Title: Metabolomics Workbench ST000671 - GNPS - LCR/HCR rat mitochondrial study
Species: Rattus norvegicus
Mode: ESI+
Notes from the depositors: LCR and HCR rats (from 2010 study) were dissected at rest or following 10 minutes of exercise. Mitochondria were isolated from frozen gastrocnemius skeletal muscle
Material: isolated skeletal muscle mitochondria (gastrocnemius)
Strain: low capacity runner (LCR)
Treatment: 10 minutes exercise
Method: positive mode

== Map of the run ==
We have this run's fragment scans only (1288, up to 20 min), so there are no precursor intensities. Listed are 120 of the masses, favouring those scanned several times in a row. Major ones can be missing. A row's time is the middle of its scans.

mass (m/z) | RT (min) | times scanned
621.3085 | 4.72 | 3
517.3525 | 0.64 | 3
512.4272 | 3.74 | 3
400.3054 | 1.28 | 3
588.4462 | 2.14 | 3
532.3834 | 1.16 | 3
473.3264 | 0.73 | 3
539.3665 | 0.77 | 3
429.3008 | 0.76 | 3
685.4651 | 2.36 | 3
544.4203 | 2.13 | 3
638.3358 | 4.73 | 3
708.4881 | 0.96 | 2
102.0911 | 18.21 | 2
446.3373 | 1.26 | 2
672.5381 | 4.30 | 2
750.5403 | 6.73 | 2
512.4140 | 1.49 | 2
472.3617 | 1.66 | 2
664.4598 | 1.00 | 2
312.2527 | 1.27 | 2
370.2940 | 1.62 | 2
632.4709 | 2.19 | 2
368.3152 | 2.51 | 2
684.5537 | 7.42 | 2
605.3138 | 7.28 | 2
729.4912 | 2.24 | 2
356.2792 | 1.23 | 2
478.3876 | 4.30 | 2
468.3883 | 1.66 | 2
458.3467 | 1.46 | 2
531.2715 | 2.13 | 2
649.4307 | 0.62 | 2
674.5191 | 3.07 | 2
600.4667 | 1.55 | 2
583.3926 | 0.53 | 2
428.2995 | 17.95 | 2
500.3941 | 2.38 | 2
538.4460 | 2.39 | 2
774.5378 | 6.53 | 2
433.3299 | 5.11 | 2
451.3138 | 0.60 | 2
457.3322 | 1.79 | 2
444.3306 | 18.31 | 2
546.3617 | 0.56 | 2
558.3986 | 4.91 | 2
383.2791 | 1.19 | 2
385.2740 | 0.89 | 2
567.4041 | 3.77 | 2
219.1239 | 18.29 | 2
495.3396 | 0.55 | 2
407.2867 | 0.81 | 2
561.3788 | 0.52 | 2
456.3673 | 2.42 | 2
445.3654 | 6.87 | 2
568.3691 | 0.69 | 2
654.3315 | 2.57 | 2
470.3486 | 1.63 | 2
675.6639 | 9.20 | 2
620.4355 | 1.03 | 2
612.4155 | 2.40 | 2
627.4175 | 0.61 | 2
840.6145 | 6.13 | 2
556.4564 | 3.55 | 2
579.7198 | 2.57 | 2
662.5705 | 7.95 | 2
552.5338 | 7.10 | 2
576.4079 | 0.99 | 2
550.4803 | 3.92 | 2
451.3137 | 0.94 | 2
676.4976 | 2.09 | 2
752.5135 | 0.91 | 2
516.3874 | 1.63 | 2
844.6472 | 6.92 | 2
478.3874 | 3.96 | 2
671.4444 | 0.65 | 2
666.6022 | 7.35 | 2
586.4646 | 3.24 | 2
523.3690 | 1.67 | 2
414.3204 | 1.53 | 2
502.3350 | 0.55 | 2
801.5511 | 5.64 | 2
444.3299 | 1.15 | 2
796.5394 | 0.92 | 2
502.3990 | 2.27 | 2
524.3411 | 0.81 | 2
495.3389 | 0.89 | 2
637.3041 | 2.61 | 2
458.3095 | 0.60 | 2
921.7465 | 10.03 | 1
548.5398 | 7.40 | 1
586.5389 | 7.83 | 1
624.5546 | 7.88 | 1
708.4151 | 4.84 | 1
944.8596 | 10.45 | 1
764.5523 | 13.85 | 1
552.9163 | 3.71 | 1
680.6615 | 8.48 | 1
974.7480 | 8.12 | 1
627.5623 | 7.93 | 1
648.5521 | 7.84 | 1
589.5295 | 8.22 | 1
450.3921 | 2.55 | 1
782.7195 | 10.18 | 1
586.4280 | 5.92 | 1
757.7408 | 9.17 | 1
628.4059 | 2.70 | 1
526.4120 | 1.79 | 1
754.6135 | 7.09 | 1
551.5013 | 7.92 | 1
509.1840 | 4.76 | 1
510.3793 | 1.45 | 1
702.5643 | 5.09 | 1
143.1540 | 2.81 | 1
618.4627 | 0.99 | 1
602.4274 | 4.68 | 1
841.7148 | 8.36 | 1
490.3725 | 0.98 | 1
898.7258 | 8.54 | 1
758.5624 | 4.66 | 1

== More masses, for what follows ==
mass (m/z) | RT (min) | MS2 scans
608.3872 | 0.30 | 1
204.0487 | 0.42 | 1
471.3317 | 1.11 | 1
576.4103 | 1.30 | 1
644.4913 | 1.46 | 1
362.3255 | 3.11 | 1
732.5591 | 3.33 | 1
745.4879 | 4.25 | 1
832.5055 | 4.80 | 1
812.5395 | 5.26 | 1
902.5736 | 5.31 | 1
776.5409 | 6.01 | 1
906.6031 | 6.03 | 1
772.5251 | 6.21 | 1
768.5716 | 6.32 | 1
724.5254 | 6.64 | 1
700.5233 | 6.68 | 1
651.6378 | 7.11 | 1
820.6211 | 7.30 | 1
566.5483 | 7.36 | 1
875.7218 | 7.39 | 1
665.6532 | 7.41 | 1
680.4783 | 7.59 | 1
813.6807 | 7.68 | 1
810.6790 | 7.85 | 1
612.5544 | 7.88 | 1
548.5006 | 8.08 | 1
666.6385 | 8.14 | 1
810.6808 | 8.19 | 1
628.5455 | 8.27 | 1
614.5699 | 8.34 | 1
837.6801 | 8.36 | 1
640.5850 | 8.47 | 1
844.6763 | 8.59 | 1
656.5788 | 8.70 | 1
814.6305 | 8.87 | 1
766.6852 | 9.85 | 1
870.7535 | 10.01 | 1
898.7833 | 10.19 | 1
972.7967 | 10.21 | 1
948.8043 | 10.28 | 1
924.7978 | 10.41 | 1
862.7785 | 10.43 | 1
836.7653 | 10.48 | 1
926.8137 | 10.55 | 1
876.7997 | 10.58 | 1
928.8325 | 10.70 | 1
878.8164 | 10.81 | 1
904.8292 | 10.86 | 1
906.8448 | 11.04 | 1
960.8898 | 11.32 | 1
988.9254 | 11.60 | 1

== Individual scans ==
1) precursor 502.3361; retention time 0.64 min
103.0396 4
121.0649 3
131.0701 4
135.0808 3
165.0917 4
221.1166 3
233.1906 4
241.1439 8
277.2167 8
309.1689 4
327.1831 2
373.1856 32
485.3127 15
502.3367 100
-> [M+NH4]+ of C26H44O8; best candidate, uncertain: CC(C)(C)CC(C)(C)c1ccc(OCCOCCOCCOCCOCCOCC(=O)O)cc1.
Possible structures for C26H44O8 [M+NH4]+ (probability): CC(C)(C)CC(C)(C)c1ccc(OCCOCCOCCOCCOCCOCC(=O)O)cc1, p=0.56; CCCCCCCCc1ccc(OCCOCCOCCOCCOCCOCC(=O)O)cc1, p=0.12; CCCCCC(C)(C)c1ccc(OCCOCCOCCOCCOCCOCC(=O)O)cc1, p=0.03; other, p=0.29
Peaks: 502.3367 = C26H48NO8+ precursor; 485.3127 = C26H45O8+; 373.1856 = C18H29O8+; 277.2167 = C18H29O2+; 241.1439 = C13H21O4+; 233.1906 = C16H25O+; 221.1166 = C13H17O3+; 165.0917 = C10H13O2+; 135.0808 = C9H11O+; 131.0701 = C6H11O3+; 121.0649 = C8H9O+; 103.0396 = C4H7O3+

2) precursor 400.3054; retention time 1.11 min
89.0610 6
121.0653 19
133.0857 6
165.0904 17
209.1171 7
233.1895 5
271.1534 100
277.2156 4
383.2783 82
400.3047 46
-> Tentatively Triton X-45(n=4), CC(C)(C)CC(C)(C)c1ccc(OCCOCCOCCOCCO)cc1 or a related isomer (C22H38O5, [M+NH4]+).
Possible structures for C22H38O5 [M+NH4]+ (probability): Triton X-45(n=4), CC(C)(C)CC(C)(C)c1ccc(OCCOCCOCCOCCO)cc1, p=0.40; CCCCCC(C)(C)c1ccc(OCCOCCOCCOCCO)cc1, p=0.03; other, p=0.57
Peaks: 400.3047 = C22H42NO5+ precursor; 383.2783 = C22H39O5+; 271.1534 = C14H23O5+; 209.1171 = C12H17O3+; 165.0904 = C10H13O2+; 121.0653 = C8H9O+

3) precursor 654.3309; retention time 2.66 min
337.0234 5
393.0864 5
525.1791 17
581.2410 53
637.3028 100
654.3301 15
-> [M+NH4]+ of C33H50O8P2; best candidate, uncertain: CC(C)(C)c1ccc(OP2(=O)OCC3(CO2)COP(=O)(Oc2ccc(C(C)(C)C)cc2C(C)(C)C)OC3)c(C(C)(C)C)c1.
Possible structures for C33H50O8P2 [M+NH4]+ (probability): CC(C)(C)c1ccc(OP2(=O)OCC3(CO2)COP(=O)(Oc2ccc(C(C)(C)C)cc2C(C)(C)C)OC3)c(C(C)(C)C)c1, p=0.63; other, p=0.37
Peaks: 654.3301 = C33H54NO8P2+ precursor; 637.3028 = C33H51O8P2+; 581.2410 = C29H43O8P2+; 525.1791 = C25H35O8P2+; 393.0864 = C15H23O8P2+; 337.0234 = C11H15O8P2+

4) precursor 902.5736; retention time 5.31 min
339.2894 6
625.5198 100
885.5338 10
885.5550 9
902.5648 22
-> Fragments are those of a phosphatidylinositol. Mass fits PI 38:5, C47H81O13P, as [M+NH4]+.
Peaks: 902.5648 = C47H85NO13P+ precursor; 339.2894 = C21H39O3+

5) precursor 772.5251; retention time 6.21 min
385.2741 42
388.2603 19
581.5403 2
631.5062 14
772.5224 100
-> Likely the lipid PE O-40:9 (C45H74NO7P, [M+H]+).
Peaks: 772.5224 = C45H75NO7P+ precursor; 388.2603 = C20H39NO4P+; 385.2741 = C25H37O3+

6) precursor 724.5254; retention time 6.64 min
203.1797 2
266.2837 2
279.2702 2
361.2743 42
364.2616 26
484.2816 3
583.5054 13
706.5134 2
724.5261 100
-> A weak lead: PE O-36:5, C41H74NO7P, [M+H]+.
Peaks: 724.5261 = C41H75NO7P+ precursor; 706.5134 = C41H73NO6P+; 583.5054 = C39H67O3+; 484.2816 = C25H43NO6P+; 361.2743 = C23H37O3+; 266.2837 = C18H36N+; 203.1797 = C15H23+

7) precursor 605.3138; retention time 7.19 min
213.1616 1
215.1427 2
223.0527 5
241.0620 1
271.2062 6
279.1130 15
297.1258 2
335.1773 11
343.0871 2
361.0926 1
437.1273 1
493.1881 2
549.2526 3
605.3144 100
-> C33H50O6P2, seen as [M+H]+. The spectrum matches Bis (2,4-di-tert-butylphenyl) pentaerythritol diphosphite, CC(C)(C)c1ccc(OP2OCC3(CO2)COP(Oc2ccc(C(C)(C)C)cc2C(C)(C)C)OC3)c(C(C)(C)C)c1 (MSI level 2).
Peaks: 605.3144 = C33H51O6P2+ precursor; 335.1773 = C19H28O3P+; 271.2062 = C19H27O+; 223.0527 = C11H12O3P+; 215.1427 = C15H19O+

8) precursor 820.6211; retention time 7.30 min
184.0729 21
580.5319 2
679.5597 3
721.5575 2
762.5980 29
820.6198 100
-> Lipid: PC O-40:6 (C48H86NO7P, [M+H]+). Only the total of carbons and double bonds is known.
Peaks: 820.6198 = C48H87NO7P+ precursor; 580.5319 = C36H70NO4+; 184.0729 = C5H15NO4P+

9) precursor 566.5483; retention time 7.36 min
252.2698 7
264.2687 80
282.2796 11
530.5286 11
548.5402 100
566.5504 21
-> Lipid: Cer 18:1;O2/18:0 (C36H71NO3, [M+H]+).
Peaks: 566.5504 = C36H72NO3+ precursor; 548.5402 = C36H70NO2+; 530.5286 = C36H68NO+; 282.2796 = C18H36NO+; 264.2687 = C18H34N+; 252.2698 = C17H34N+

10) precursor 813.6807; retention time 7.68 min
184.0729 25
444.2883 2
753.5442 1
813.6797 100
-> sphingomyelin; SM 42:2;O2; C47H93N2O6P; [M+H]+.
Peaks: 813.6797 = C47H94N2O6P+ precursor; 184.0729 = C5H15NO4P+

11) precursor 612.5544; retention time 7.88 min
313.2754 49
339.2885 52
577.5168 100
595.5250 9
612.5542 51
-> Level 3: DG 16:0_18:1 | C37H70O5 | [M+NH4]+. Double-bond positions are not determined.
Peaks: 612.5542 = C37H74NO5+ precursor; 577.5168 = C37H69O4+; 339.2885 = C21H39O3+; 313.2754 = C19H37O3+

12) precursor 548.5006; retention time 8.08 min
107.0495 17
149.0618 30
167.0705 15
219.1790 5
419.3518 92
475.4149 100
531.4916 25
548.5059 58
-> Tentatively Irganox 1076, CCCCCCCCCCCCCCCCCCOC(=O)CCc1cc(C(C)(C)C)c(O)c(C(C)(C)C)c1 or a related isomer (C35H62O3, [M+NH4]+).
Peaks: 548.5059 = C35H66NO3+ precursor; 475.4149 = C31H55O3+; 419.3518 = C27H47O3+; 167.0705 = C9H11O3+; 107.0495 = C7H7O+

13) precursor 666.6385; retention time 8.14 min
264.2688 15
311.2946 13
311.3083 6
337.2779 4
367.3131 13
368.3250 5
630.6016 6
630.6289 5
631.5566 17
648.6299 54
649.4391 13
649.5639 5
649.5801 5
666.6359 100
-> A weak lead: Cer 42:1;O3, C42H83NO4, [M+H]+.
Peaks: 666.6359 = C42H84NO4+ precursor; 648.6299 = C42H82NO3+; 311.2946 = C20H39O2+; 264.2688 = C18H34N+

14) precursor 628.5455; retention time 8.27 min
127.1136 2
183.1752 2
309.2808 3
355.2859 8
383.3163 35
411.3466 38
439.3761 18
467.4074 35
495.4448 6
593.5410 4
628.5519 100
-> triacylglycerol; TG 34:0; C37H70O6; [M+NH4]+.
Peaks: 628.5519 = C37H74NO6+ precursor; 495.4448 = C34H57NO+•; 467.4074 = C29H55O4+; 439.3761 = C27H51O4+; 411.3466 = C25H47O4+; 383.3163 = C23H43O4+; 355.2859 = C21H39O4+; 309.2808 = C20H37O2+; 183.1752 = C12H23O+

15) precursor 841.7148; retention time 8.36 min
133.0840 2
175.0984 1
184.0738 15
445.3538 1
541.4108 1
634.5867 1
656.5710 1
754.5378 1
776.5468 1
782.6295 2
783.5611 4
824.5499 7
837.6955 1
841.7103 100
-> sphingomyelin; SM 44:2;O2; C49H97N2O6P; [M+H]+.
Peaks: 841.7103 = C49H98N2O6P+ precursor; 634.5867 = C37H81NO4P+; 541.4108 = C30H58N2O4P+; 184.0738 = C5H15NO4P+

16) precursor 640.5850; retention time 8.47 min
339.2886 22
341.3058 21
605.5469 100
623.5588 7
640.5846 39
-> diacylglycerol; DG 18:0_18:1; C39H74O5; [M+NH4]+.
Peaks: 640.5846 = C39H78NO5+ precursor; 623.5588 = C39H75O5+; 605.5469 = C39H73O4+; 341.3058 = C21H41O3+; 339.2886 = C21H39O3+

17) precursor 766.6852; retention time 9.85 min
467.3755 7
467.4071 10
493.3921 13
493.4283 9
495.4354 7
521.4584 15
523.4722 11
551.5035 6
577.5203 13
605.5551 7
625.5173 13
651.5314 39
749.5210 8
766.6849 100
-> Lipid: TG 44:1 (C47H88O6, [M+NH4]+).
Peaks: 766.6849 = C47H92NO6+ precursor; 577.5203 = C37H69O4+; 551.5035 = C35H67O4+; 523.4722 = C33H63O4+; 521.4584 = C33H61O4+; 493.4283 = C31H57O4+; 467.4071 = C29H55O4+; 467.3755 = C28H51O5+

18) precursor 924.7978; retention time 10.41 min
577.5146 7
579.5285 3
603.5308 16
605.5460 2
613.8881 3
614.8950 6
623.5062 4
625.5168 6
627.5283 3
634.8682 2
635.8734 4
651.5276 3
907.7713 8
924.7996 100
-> [M+NH4]+ of TG 56:6, C59H102O6 (rule-based lipid annotation).
Peaks: 924.7996 = C59H106NO6+ precursor; 907.7713 = C59H103O6+; 625.5168 = C41H69O4+; 623.5062 = C41H67O4+

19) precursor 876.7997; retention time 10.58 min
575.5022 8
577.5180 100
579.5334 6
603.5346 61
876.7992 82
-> Level 3: TG 52:2 | C55H102O6 | [M+NH4]+.
Peaks: 876.7992 = C55H106NO6+ precursor; 603.5346 = C39H71O4+; 579.5334 = C37H71O4+; 577.5180 = C37H69O4+; 575.5022 = C37H67O4+

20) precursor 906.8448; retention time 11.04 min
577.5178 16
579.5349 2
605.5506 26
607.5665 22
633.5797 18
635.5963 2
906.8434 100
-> Level 3: TG 54:1 | C57H108O6 | [M+NH4]+.
Peaks: 906.8434 = C57H112NO6+ precursor; 635.5963 = C41H79O4+; 633.5797 = C41H77O4+; 607.5665 = C39H75O4+; 605.5506 = C39H73O4+; 579.5349 = C37H71O4+; 577.5178 = C37H69O4+

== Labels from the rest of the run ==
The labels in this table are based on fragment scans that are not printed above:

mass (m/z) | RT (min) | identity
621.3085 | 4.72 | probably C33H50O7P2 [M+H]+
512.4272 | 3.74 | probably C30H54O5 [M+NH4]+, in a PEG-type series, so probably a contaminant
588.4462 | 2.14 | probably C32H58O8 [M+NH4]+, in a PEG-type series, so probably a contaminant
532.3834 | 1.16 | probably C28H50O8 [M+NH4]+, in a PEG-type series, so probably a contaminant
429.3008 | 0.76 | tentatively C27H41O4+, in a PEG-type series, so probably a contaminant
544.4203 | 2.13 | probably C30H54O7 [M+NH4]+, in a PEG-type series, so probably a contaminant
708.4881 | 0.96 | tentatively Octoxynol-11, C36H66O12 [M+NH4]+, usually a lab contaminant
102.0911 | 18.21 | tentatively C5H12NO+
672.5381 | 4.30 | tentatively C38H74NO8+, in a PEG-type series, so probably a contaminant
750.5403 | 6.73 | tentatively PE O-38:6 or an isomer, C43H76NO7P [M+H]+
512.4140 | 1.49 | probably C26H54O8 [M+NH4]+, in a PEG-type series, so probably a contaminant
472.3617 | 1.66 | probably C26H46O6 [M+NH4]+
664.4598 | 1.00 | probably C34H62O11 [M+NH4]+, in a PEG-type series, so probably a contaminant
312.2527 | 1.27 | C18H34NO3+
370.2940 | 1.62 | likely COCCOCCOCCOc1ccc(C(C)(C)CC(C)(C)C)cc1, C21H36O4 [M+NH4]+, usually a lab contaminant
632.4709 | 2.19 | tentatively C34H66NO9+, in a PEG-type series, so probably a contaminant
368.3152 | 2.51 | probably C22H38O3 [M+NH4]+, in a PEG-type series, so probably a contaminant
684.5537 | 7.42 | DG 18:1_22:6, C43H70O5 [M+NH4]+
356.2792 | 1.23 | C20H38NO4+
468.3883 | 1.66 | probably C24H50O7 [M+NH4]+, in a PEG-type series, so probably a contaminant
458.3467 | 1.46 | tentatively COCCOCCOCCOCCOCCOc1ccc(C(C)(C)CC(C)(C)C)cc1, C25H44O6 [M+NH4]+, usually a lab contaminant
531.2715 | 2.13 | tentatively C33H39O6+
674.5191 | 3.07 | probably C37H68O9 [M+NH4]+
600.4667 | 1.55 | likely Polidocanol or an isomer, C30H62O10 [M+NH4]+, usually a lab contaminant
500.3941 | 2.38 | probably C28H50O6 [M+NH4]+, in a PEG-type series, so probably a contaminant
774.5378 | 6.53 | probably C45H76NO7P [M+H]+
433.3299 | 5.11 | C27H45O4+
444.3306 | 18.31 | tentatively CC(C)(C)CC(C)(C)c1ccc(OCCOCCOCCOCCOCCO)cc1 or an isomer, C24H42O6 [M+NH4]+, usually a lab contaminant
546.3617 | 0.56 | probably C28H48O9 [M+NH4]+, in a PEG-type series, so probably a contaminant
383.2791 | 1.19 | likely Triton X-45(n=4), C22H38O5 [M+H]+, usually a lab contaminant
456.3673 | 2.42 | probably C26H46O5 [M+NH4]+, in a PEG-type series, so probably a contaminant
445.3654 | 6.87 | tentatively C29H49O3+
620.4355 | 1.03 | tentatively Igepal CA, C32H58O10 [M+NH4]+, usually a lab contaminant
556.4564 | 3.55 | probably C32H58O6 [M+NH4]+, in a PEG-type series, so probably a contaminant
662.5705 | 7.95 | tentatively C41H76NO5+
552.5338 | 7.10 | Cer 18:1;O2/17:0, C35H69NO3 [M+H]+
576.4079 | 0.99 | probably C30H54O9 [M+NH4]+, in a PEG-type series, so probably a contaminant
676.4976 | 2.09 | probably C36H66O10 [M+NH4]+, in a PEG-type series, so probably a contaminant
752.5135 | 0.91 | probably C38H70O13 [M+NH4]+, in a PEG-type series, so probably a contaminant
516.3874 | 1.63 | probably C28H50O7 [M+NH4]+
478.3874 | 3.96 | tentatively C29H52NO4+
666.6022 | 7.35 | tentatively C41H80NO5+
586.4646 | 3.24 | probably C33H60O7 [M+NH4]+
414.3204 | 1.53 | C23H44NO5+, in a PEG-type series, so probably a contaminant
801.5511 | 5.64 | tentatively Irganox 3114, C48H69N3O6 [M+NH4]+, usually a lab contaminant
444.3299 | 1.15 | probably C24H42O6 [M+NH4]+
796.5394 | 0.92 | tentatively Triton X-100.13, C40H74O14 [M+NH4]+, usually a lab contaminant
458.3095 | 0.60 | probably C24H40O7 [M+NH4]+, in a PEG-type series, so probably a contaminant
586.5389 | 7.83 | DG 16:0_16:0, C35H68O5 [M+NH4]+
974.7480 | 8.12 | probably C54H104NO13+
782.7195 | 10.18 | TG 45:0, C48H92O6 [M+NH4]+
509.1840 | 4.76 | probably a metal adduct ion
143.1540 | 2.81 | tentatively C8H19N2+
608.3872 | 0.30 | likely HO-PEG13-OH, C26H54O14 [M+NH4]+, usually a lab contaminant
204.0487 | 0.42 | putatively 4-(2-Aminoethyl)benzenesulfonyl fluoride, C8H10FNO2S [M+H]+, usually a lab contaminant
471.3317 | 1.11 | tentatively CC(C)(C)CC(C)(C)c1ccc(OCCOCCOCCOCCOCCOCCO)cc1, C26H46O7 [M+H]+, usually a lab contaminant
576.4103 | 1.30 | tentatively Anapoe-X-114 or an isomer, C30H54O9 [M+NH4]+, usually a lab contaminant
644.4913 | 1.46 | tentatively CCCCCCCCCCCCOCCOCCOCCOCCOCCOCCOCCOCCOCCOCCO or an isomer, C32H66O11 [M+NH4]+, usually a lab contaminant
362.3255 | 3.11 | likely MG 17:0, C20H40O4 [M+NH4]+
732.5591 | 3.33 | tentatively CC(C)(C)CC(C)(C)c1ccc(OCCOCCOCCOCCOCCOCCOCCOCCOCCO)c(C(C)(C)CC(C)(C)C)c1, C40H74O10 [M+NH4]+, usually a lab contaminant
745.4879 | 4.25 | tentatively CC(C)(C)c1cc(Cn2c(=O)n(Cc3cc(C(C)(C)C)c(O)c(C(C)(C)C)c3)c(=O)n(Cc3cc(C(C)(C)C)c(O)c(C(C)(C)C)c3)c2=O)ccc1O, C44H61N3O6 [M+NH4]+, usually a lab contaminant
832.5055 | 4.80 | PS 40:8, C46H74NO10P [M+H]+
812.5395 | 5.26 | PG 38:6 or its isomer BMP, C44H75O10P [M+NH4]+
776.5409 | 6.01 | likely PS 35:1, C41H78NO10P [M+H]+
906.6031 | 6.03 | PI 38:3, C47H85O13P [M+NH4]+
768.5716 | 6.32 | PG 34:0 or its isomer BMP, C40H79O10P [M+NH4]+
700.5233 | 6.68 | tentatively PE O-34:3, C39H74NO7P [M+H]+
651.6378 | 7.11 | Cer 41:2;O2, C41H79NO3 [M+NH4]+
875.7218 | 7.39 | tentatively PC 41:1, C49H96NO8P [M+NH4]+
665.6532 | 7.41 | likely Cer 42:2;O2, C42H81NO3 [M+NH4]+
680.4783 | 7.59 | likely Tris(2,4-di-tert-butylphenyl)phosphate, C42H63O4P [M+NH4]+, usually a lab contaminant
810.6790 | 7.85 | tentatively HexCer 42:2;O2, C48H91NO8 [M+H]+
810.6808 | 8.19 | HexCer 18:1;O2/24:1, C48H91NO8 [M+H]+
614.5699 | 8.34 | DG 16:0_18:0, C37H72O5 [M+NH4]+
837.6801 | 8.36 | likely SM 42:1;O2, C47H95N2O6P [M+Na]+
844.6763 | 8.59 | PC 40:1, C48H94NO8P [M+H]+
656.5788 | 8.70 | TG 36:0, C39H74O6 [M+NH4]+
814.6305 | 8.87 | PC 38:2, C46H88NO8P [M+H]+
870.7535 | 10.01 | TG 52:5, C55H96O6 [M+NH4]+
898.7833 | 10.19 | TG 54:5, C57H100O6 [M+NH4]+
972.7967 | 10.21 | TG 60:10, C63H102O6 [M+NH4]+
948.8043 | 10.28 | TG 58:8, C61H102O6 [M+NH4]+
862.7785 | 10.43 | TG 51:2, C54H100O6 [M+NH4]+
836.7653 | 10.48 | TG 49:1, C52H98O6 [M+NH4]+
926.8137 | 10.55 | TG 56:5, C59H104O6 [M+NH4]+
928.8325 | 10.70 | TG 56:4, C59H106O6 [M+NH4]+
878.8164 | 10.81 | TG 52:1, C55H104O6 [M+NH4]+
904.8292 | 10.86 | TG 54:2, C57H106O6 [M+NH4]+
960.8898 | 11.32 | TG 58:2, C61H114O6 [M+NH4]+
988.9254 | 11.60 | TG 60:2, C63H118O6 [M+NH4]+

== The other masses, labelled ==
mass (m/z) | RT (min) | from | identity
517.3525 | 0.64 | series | probably an ethoxylated polymer, one of a series 44.026 Da apart in neutral mass
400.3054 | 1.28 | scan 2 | tentatively Triton X-45(n=4) or an isomer, C22H38O5 [M+NH4]+, usually a lab contaminant
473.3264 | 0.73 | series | probably an ethoxylated polymer, one of a series 44.026 Da apart in neutral mass
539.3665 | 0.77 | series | probably an ethoxylated polymer, one of a series 44.026 Da apart in neutral mass
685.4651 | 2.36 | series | probably an ethoxylated polymer, one of a series 44.026 Da apart in neutral mass
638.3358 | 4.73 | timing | probably [M+NH4]+ of the molecule that gives 621.3085 (C33H50O7P2)
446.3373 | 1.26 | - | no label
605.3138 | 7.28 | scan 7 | putatively Bis (2,4-di-tert-butylphenyl) pentaerythritol diphosphite, C33H50O6P2 [M+H]+, usually a lab contaminant
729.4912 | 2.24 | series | probably an ethoxylated polymer, one of a series 44.026 Da apart in neutral mass
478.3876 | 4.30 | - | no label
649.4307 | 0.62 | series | probably an ethoxylated polymer, one of a series 44.026 Da apart in neutral mass
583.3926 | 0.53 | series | probably an ethoxylated polymer, one of a series 44.026 Da apart in neutral mass
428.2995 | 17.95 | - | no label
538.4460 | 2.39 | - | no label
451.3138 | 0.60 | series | probably an ethoxylated polymer, one of a series 44.026 Da apart in neutral mass
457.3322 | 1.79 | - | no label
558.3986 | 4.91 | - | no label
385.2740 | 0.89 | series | probably an ethoxylated polymer, one of a series 44.026 Da apart in neutral mass
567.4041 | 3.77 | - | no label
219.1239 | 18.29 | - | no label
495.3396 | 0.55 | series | probably an ethoxylated polymer, one of a series 44.026 Da apart in neutral mass
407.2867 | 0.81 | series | probably an ethoxylated polymer, one of a series 44.026 Da apart in neutral mass
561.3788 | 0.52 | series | probably an ethoxylated polymer, one of a series 44.026 Da apart in neutral mass
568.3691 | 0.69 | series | probably an ethoxylated polymer, one of a series 44.026 Da apart in neutral mass
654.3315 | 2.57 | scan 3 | tentatively CC(C)(C)c1ccc(OP2(=O)OCC3(CO2)COP(=O)(Oc2ccc(C(C)(C)C)cc2C(C)(C)C)OC3)c(C(C)(C)C)c1, C33H50O8P2 [M+NH4]+, usually a lab contaminant
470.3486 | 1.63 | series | probably an ethoxylated polymer, one of a series 44.026 Da apart in neutral mass
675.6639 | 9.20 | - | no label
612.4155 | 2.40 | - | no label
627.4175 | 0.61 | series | probably an ethoxylated polymer, one of a series 44.026 Da apart in neutral mass
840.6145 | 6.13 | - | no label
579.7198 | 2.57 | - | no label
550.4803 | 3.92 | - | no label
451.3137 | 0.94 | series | probably an ethoxylated polymer, one of a series 44.026 Da apart in neutral mass
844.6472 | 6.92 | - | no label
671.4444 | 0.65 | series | probably an ethoxylated polymer, one of a series 44.026 Da apart in neutral mass
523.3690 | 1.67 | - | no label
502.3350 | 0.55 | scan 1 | tentatively CC(C)(C)CC(C)(C)c1ccc(OCCOCCOCCOCCOCCOCC(=O)O)cc1, C26H44O8 [M+NH4]+, usually a lab contaminant
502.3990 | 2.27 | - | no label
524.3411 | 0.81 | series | probably an ethoxylated polymer, one of a series 44.026 Da apart in neutral mass
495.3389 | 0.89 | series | probably an ethoxylated polymer, one of a series 44.026 Da apart in neutral mass
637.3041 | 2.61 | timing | probably [M+H]+ of the molecule that gives 654.3315 (C33H50O8P2), usually a lab contaminant
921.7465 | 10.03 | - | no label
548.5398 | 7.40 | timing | probably [M+H-H2O]+ of the molecule that gives 566.5483 (Cer 18:1;O2/18:0)
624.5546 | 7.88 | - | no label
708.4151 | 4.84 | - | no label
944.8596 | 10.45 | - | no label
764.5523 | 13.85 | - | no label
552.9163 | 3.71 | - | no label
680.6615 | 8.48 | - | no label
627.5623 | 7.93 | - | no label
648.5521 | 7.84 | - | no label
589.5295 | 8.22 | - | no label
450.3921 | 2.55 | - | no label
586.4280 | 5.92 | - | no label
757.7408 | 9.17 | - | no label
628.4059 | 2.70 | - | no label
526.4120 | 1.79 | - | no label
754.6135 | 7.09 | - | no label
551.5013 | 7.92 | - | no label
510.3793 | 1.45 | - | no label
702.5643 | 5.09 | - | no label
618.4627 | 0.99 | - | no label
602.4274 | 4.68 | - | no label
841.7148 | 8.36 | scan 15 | SM 44:2;O2, C49H97N2O6P [M+H]+
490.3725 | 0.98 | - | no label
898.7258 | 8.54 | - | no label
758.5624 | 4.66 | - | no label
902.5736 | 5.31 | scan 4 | PI 38:5, C47H81O13P [M+NH4]+
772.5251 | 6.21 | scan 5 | likely PE O-40:9, C45H74NO7P [M+H]+
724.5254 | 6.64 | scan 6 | tentatively PE O-36:5, C41H74NO7P [M+H]+
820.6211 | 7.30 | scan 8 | PC O-40:6, C48H86NO7P [M+H]+
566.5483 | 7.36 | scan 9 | Cer 18:1;O2/18:0, C36H71NO3 [M+H]+
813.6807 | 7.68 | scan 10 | SM 42:2;O2, C47H93N2O6P [M+H]+
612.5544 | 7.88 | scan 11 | DG 16:0_18:1, C37H70O5 [M+NH4]+
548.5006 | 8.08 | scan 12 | tentatively Irganox 1076 or an isomer, C35H62O3 [M+NH4]+, usually a lab contaminant
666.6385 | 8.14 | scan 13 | tentatively Cer 42:1;O3, C42H83NO4 [M+H]+
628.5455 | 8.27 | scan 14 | TG 34:0, C37H70O6 [M+NH4]+
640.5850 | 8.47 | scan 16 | DG 18:0_18:1, C39H74O5 [M+NH4]+
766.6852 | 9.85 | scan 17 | TG 44:1, C47H88O6 [M+NH4]+
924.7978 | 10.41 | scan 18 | TG 56:6, C59H102O6 [M+NH4]+
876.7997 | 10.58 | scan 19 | TG 52:2, C55H102O6 [M+NH4]+
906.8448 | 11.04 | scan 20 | TG 54:1, C57H108O6 [M+NH4]+

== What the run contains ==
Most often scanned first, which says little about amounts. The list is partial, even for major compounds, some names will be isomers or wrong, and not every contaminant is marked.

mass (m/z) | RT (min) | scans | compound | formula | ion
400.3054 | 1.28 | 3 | tentatively Triton X-45(n=4) or an isomer, usually a lab contaminant | C22H38O5 | [M+NH4]+
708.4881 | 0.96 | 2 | tentatively Octoxynol-11, usually a lab contaminant | C36H66O12 | [M+NH4]+
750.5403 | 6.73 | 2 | tentatively PE O-38:6 or an isomer | C43H76NO7P | [M+H]+
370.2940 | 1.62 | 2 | likely COCCOCCOCCOc1ccc(C(C)(C)CC(C)(C)C)cc1, usually a lab contaminant | C21H36O4 | [M+NH4]+
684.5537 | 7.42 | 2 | DG 18:1_22:6 | C43H70O5 | [M+NH4]+
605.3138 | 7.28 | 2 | putatively Bis (2,4-di-tert-butylphenyl) pentaerythritol diphosphite, usually a lab contaminant | C33H50O6P2 | [M+H]+
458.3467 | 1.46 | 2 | tentatively COCCOCCOCCOCCOCCOc1ccc(C(C)(C)CC(C)(C)C)cc1, usually a lab contaminant | C25H44O6 | [M+NH4]+
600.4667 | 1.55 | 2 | likely Polidocanol or an isomer, usually a lab contaminant | C30H62O10 | [M+NH4]+
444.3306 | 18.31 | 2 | tentatively CC(C)(C)CC(C)(C)c1ccc(OCCOCCOCCOCCOCCO)cc1 or an isomer, usually a lab contaminant | C24H42O6 | [M+NH4]+
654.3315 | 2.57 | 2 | tentatively CC(C)(C)c1ccc(OP2(=O)OCC3(CO2)COP(=O)(Oc2ccc(C(C)(C)C)cc2C(C)(C)C)OC3)c(C(C)(C)C)c1, usually a lab contaminant | C33H50O8P2 | [M+NH4]+
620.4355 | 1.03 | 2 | tentatively Igepal CA, usually a lab contaminant | C32H58O10 | [M+NH4]+
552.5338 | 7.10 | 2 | Cer 18:1;O2/17:0 | C35H69NO3 | [M+H]+
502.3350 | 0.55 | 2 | tentatively CC(C)(C)CC(C)(C)c1ccc(OCCOCCOCCOCCOCCOCC(=O)O)cc1, usually a lab contaminant | C26H44O8 | [M+NH4]+
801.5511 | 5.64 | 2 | tentatively Irganox 3114, usually a lab contaminant | C48H69N3O6 | [M+NH4]+
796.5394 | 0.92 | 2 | tentatively Triton X-100.13, usually a lab contaminant | C40H74O14 | [M+NH4]+
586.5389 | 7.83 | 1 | DG 16:0_16:0 | C35H68O5 | [M+NH4]+
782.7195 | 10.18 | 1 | TG 45:0 | C48H92O6 | [M+NH4]+
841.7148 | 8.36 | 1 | SM 44:2;O2 | C49H97N2O6P | [M+H]+
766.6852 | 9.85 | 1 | TG 44:1 | C47H88O6 | [M+NH4]+
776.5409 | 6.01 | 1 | likely PS 35:1 | C41H78NO10P | [M+H]+
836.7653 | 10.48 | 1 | TG 49:1 | C52H98O6 | [M+NH4]+
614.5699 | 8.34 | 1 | DG 16:0_18:0 | C37H72O5 | [M+NH4]+
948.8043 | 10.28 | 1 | TG 58:8 | C61H102O6 | [M+NH4]+
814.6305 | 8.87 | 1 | PC 38:2 | C46H88NO8P | [M+H]+
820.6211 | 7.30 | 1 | PC O-40:6 | C48H86NO7P | [M+H]+
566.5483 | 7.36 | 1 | Cer 18:1;O2/18:0 | C36H71NO3 | [M+H]+
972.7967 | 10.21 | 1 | TG 60:10 | C63H102O6 | [M+NH4]+
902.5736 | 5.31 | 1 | PI 38:5 | C47H81O13P | [M+NH4]+
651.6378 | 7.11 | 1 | Cer 41:2;O2 | C41H79NO3 | [M+NH4]+
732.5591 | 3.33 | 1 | tentatively CC(C)(C)CC(C)(C)c1ccc(OCCOCCOCCOCCOCCOCCOCCOCCOCCO)c(C(C)(C)CC(C)(C)C)c1, usually a lab contaminant | C40H74O10 | [M+NH4]+
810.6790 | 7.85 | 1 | tentatively HexCer 42:2;O2 | C48H91NO8 | [M+H]+
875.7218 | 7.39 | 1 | tentatively PC 41:1 | C49H96NO8P | [M+NH4]+
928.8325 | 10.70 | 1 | TG 56:4 | C59H106O6 | [M+NH4]+
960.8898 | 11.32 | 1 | TG 58:2 | C61H114O6 | [M+NH4]+
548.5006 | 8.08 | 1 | tentatively Irganox 1076 or an isomer, usually a lab contaminant | C35H62O3 | [M+NH4]+
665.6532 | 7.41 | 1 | likely Cer 42:2;O2 | C42H81NO3 | [M+NH4]+
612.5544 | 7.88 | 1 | DG 16:0_18:1 | C37H70O5 | [M+NH4]+
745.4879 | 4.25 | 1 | tentatively CC(C)(C)c1cc(Cn2c(=O)n(Cc3cc(C(C)(C)C)c(O)c(C(C)(C)C)c3)c(=O)n(Cc3cc(C(C)(C)C)c(O)c(C(C)(C)C)c3)c2=O)ccc1O, usually a lab contaminant | C44H61N3O6 | [M+NH4]+
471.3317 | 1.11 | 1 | tentatively CC(C)(C)CC(C)(C)c1ccc(OCCOCCOCCOCCOCCOCCO)cc1, usually a lab contaminant | C26H46O7 | [M+H]+
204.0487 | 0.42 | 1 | putatively 4-(2-Aminoethyl)benzenesulfonyl fluoride, usually a lab contaminant | C8H10FNO2S | [M+H]+
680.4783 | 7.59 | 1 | likely Tris(2,4-di-tert-butylphenyl)phosphate, usually a lab contaminant | C42H63O4P | [M+NH4]+
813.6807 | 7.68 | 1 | SM 42:2;O2 | C47H93N2O6P | [M+H]+
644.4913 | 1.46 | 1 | tentatively CCCCCCCCCCCCOCCOCCOCCOCCOCCOCCOCCOCCOCCOCCO or an isomer, usually a lab contaminant | C32H66O11 | [M+NH4]+
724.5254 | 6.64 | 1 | tentatively PE O-36:5 | C41H74NO7P | [M+H]+
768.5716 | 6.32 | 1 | PG 34:0 or its isomer BMP | C40H79O10P | [M+NH4]+
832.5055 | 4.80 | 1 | PS 40:8 | C46H74NO10P | [M+H]+
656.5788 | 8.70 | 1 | TG 36:0 | C39H74O6 | [M+NH4]+
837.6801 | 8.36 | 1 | likely SM 42:1;O2 | C47H95N2O6P | [M+Na]+
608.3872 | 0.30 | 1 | likely HO-PEG13-OH, usually a lab contaminant | C26H54O14 | [M+NH4]+
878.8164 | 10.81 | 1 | TG 52:1 | C55H104O6 | [M+NH4]+
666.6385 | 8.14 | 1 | tentatively Cer 42:1;O3 | C42H83NO4 | [M+H]+
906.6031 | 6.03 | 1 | PI 38:3 | C47H85O13P | [M+NH4]+
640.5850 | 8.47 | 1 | DG 18:0_18:1 | C39H74O5 | [M+NH4]+
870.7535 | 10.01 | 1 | TG 52:5 | C55H96O6 | [M+NH4]+
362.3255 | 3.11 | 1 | likely MG 17:0 | C20H40O4 | [M+NH4]+
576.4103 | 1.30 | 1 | tentatively Anapoe-X-114 or an isomer, usually a lab contaminant | C30H54O9 | [M+NH4]+
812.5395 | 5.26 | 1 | PG 38:6 or its isomer BMP | C44H75O10P | [M+NH4]+
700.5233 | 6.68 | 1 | tentatively PE O-34:3 | C39H74NO7P | [M+H]+
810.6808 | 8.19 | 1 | HexCer 18:1;O2/24:1 | C48H91NO8 | [M+H]+
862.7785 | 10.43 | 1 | TG 51:2 | C54H100O6 | [M+NH4]+
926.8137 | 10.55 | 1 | TG 56:5 | C59H104O6 | [M+NH4]+
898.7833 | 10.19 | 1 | TG 54:5 | C57H100O6 | [M+NH4]+
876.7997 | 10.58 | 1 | TG 52:2 | C55H102O6 | [M+NH4]+
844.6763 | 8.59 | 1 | PC 40:1 | C48H94NO8P | [M+H]+
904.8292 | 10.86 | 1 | TG 54:2 | C57H106O6 | [M+NH4]+
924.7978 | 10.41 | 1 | TG 56:6 | C59H102O6 | [M+NH4]+
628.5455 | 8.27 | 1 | TG 34:0 | C37H70O6 | [M+NH4]+
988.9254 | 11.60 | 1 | TG 60:2 | C63H118O6 | [M+NH4]+
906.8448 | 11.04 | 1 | TG 54:1 | C57H108O6 | [M+NH4]+
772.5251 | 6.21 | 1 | likely PE O-40:9 | C45H74NO7P | [M+H]+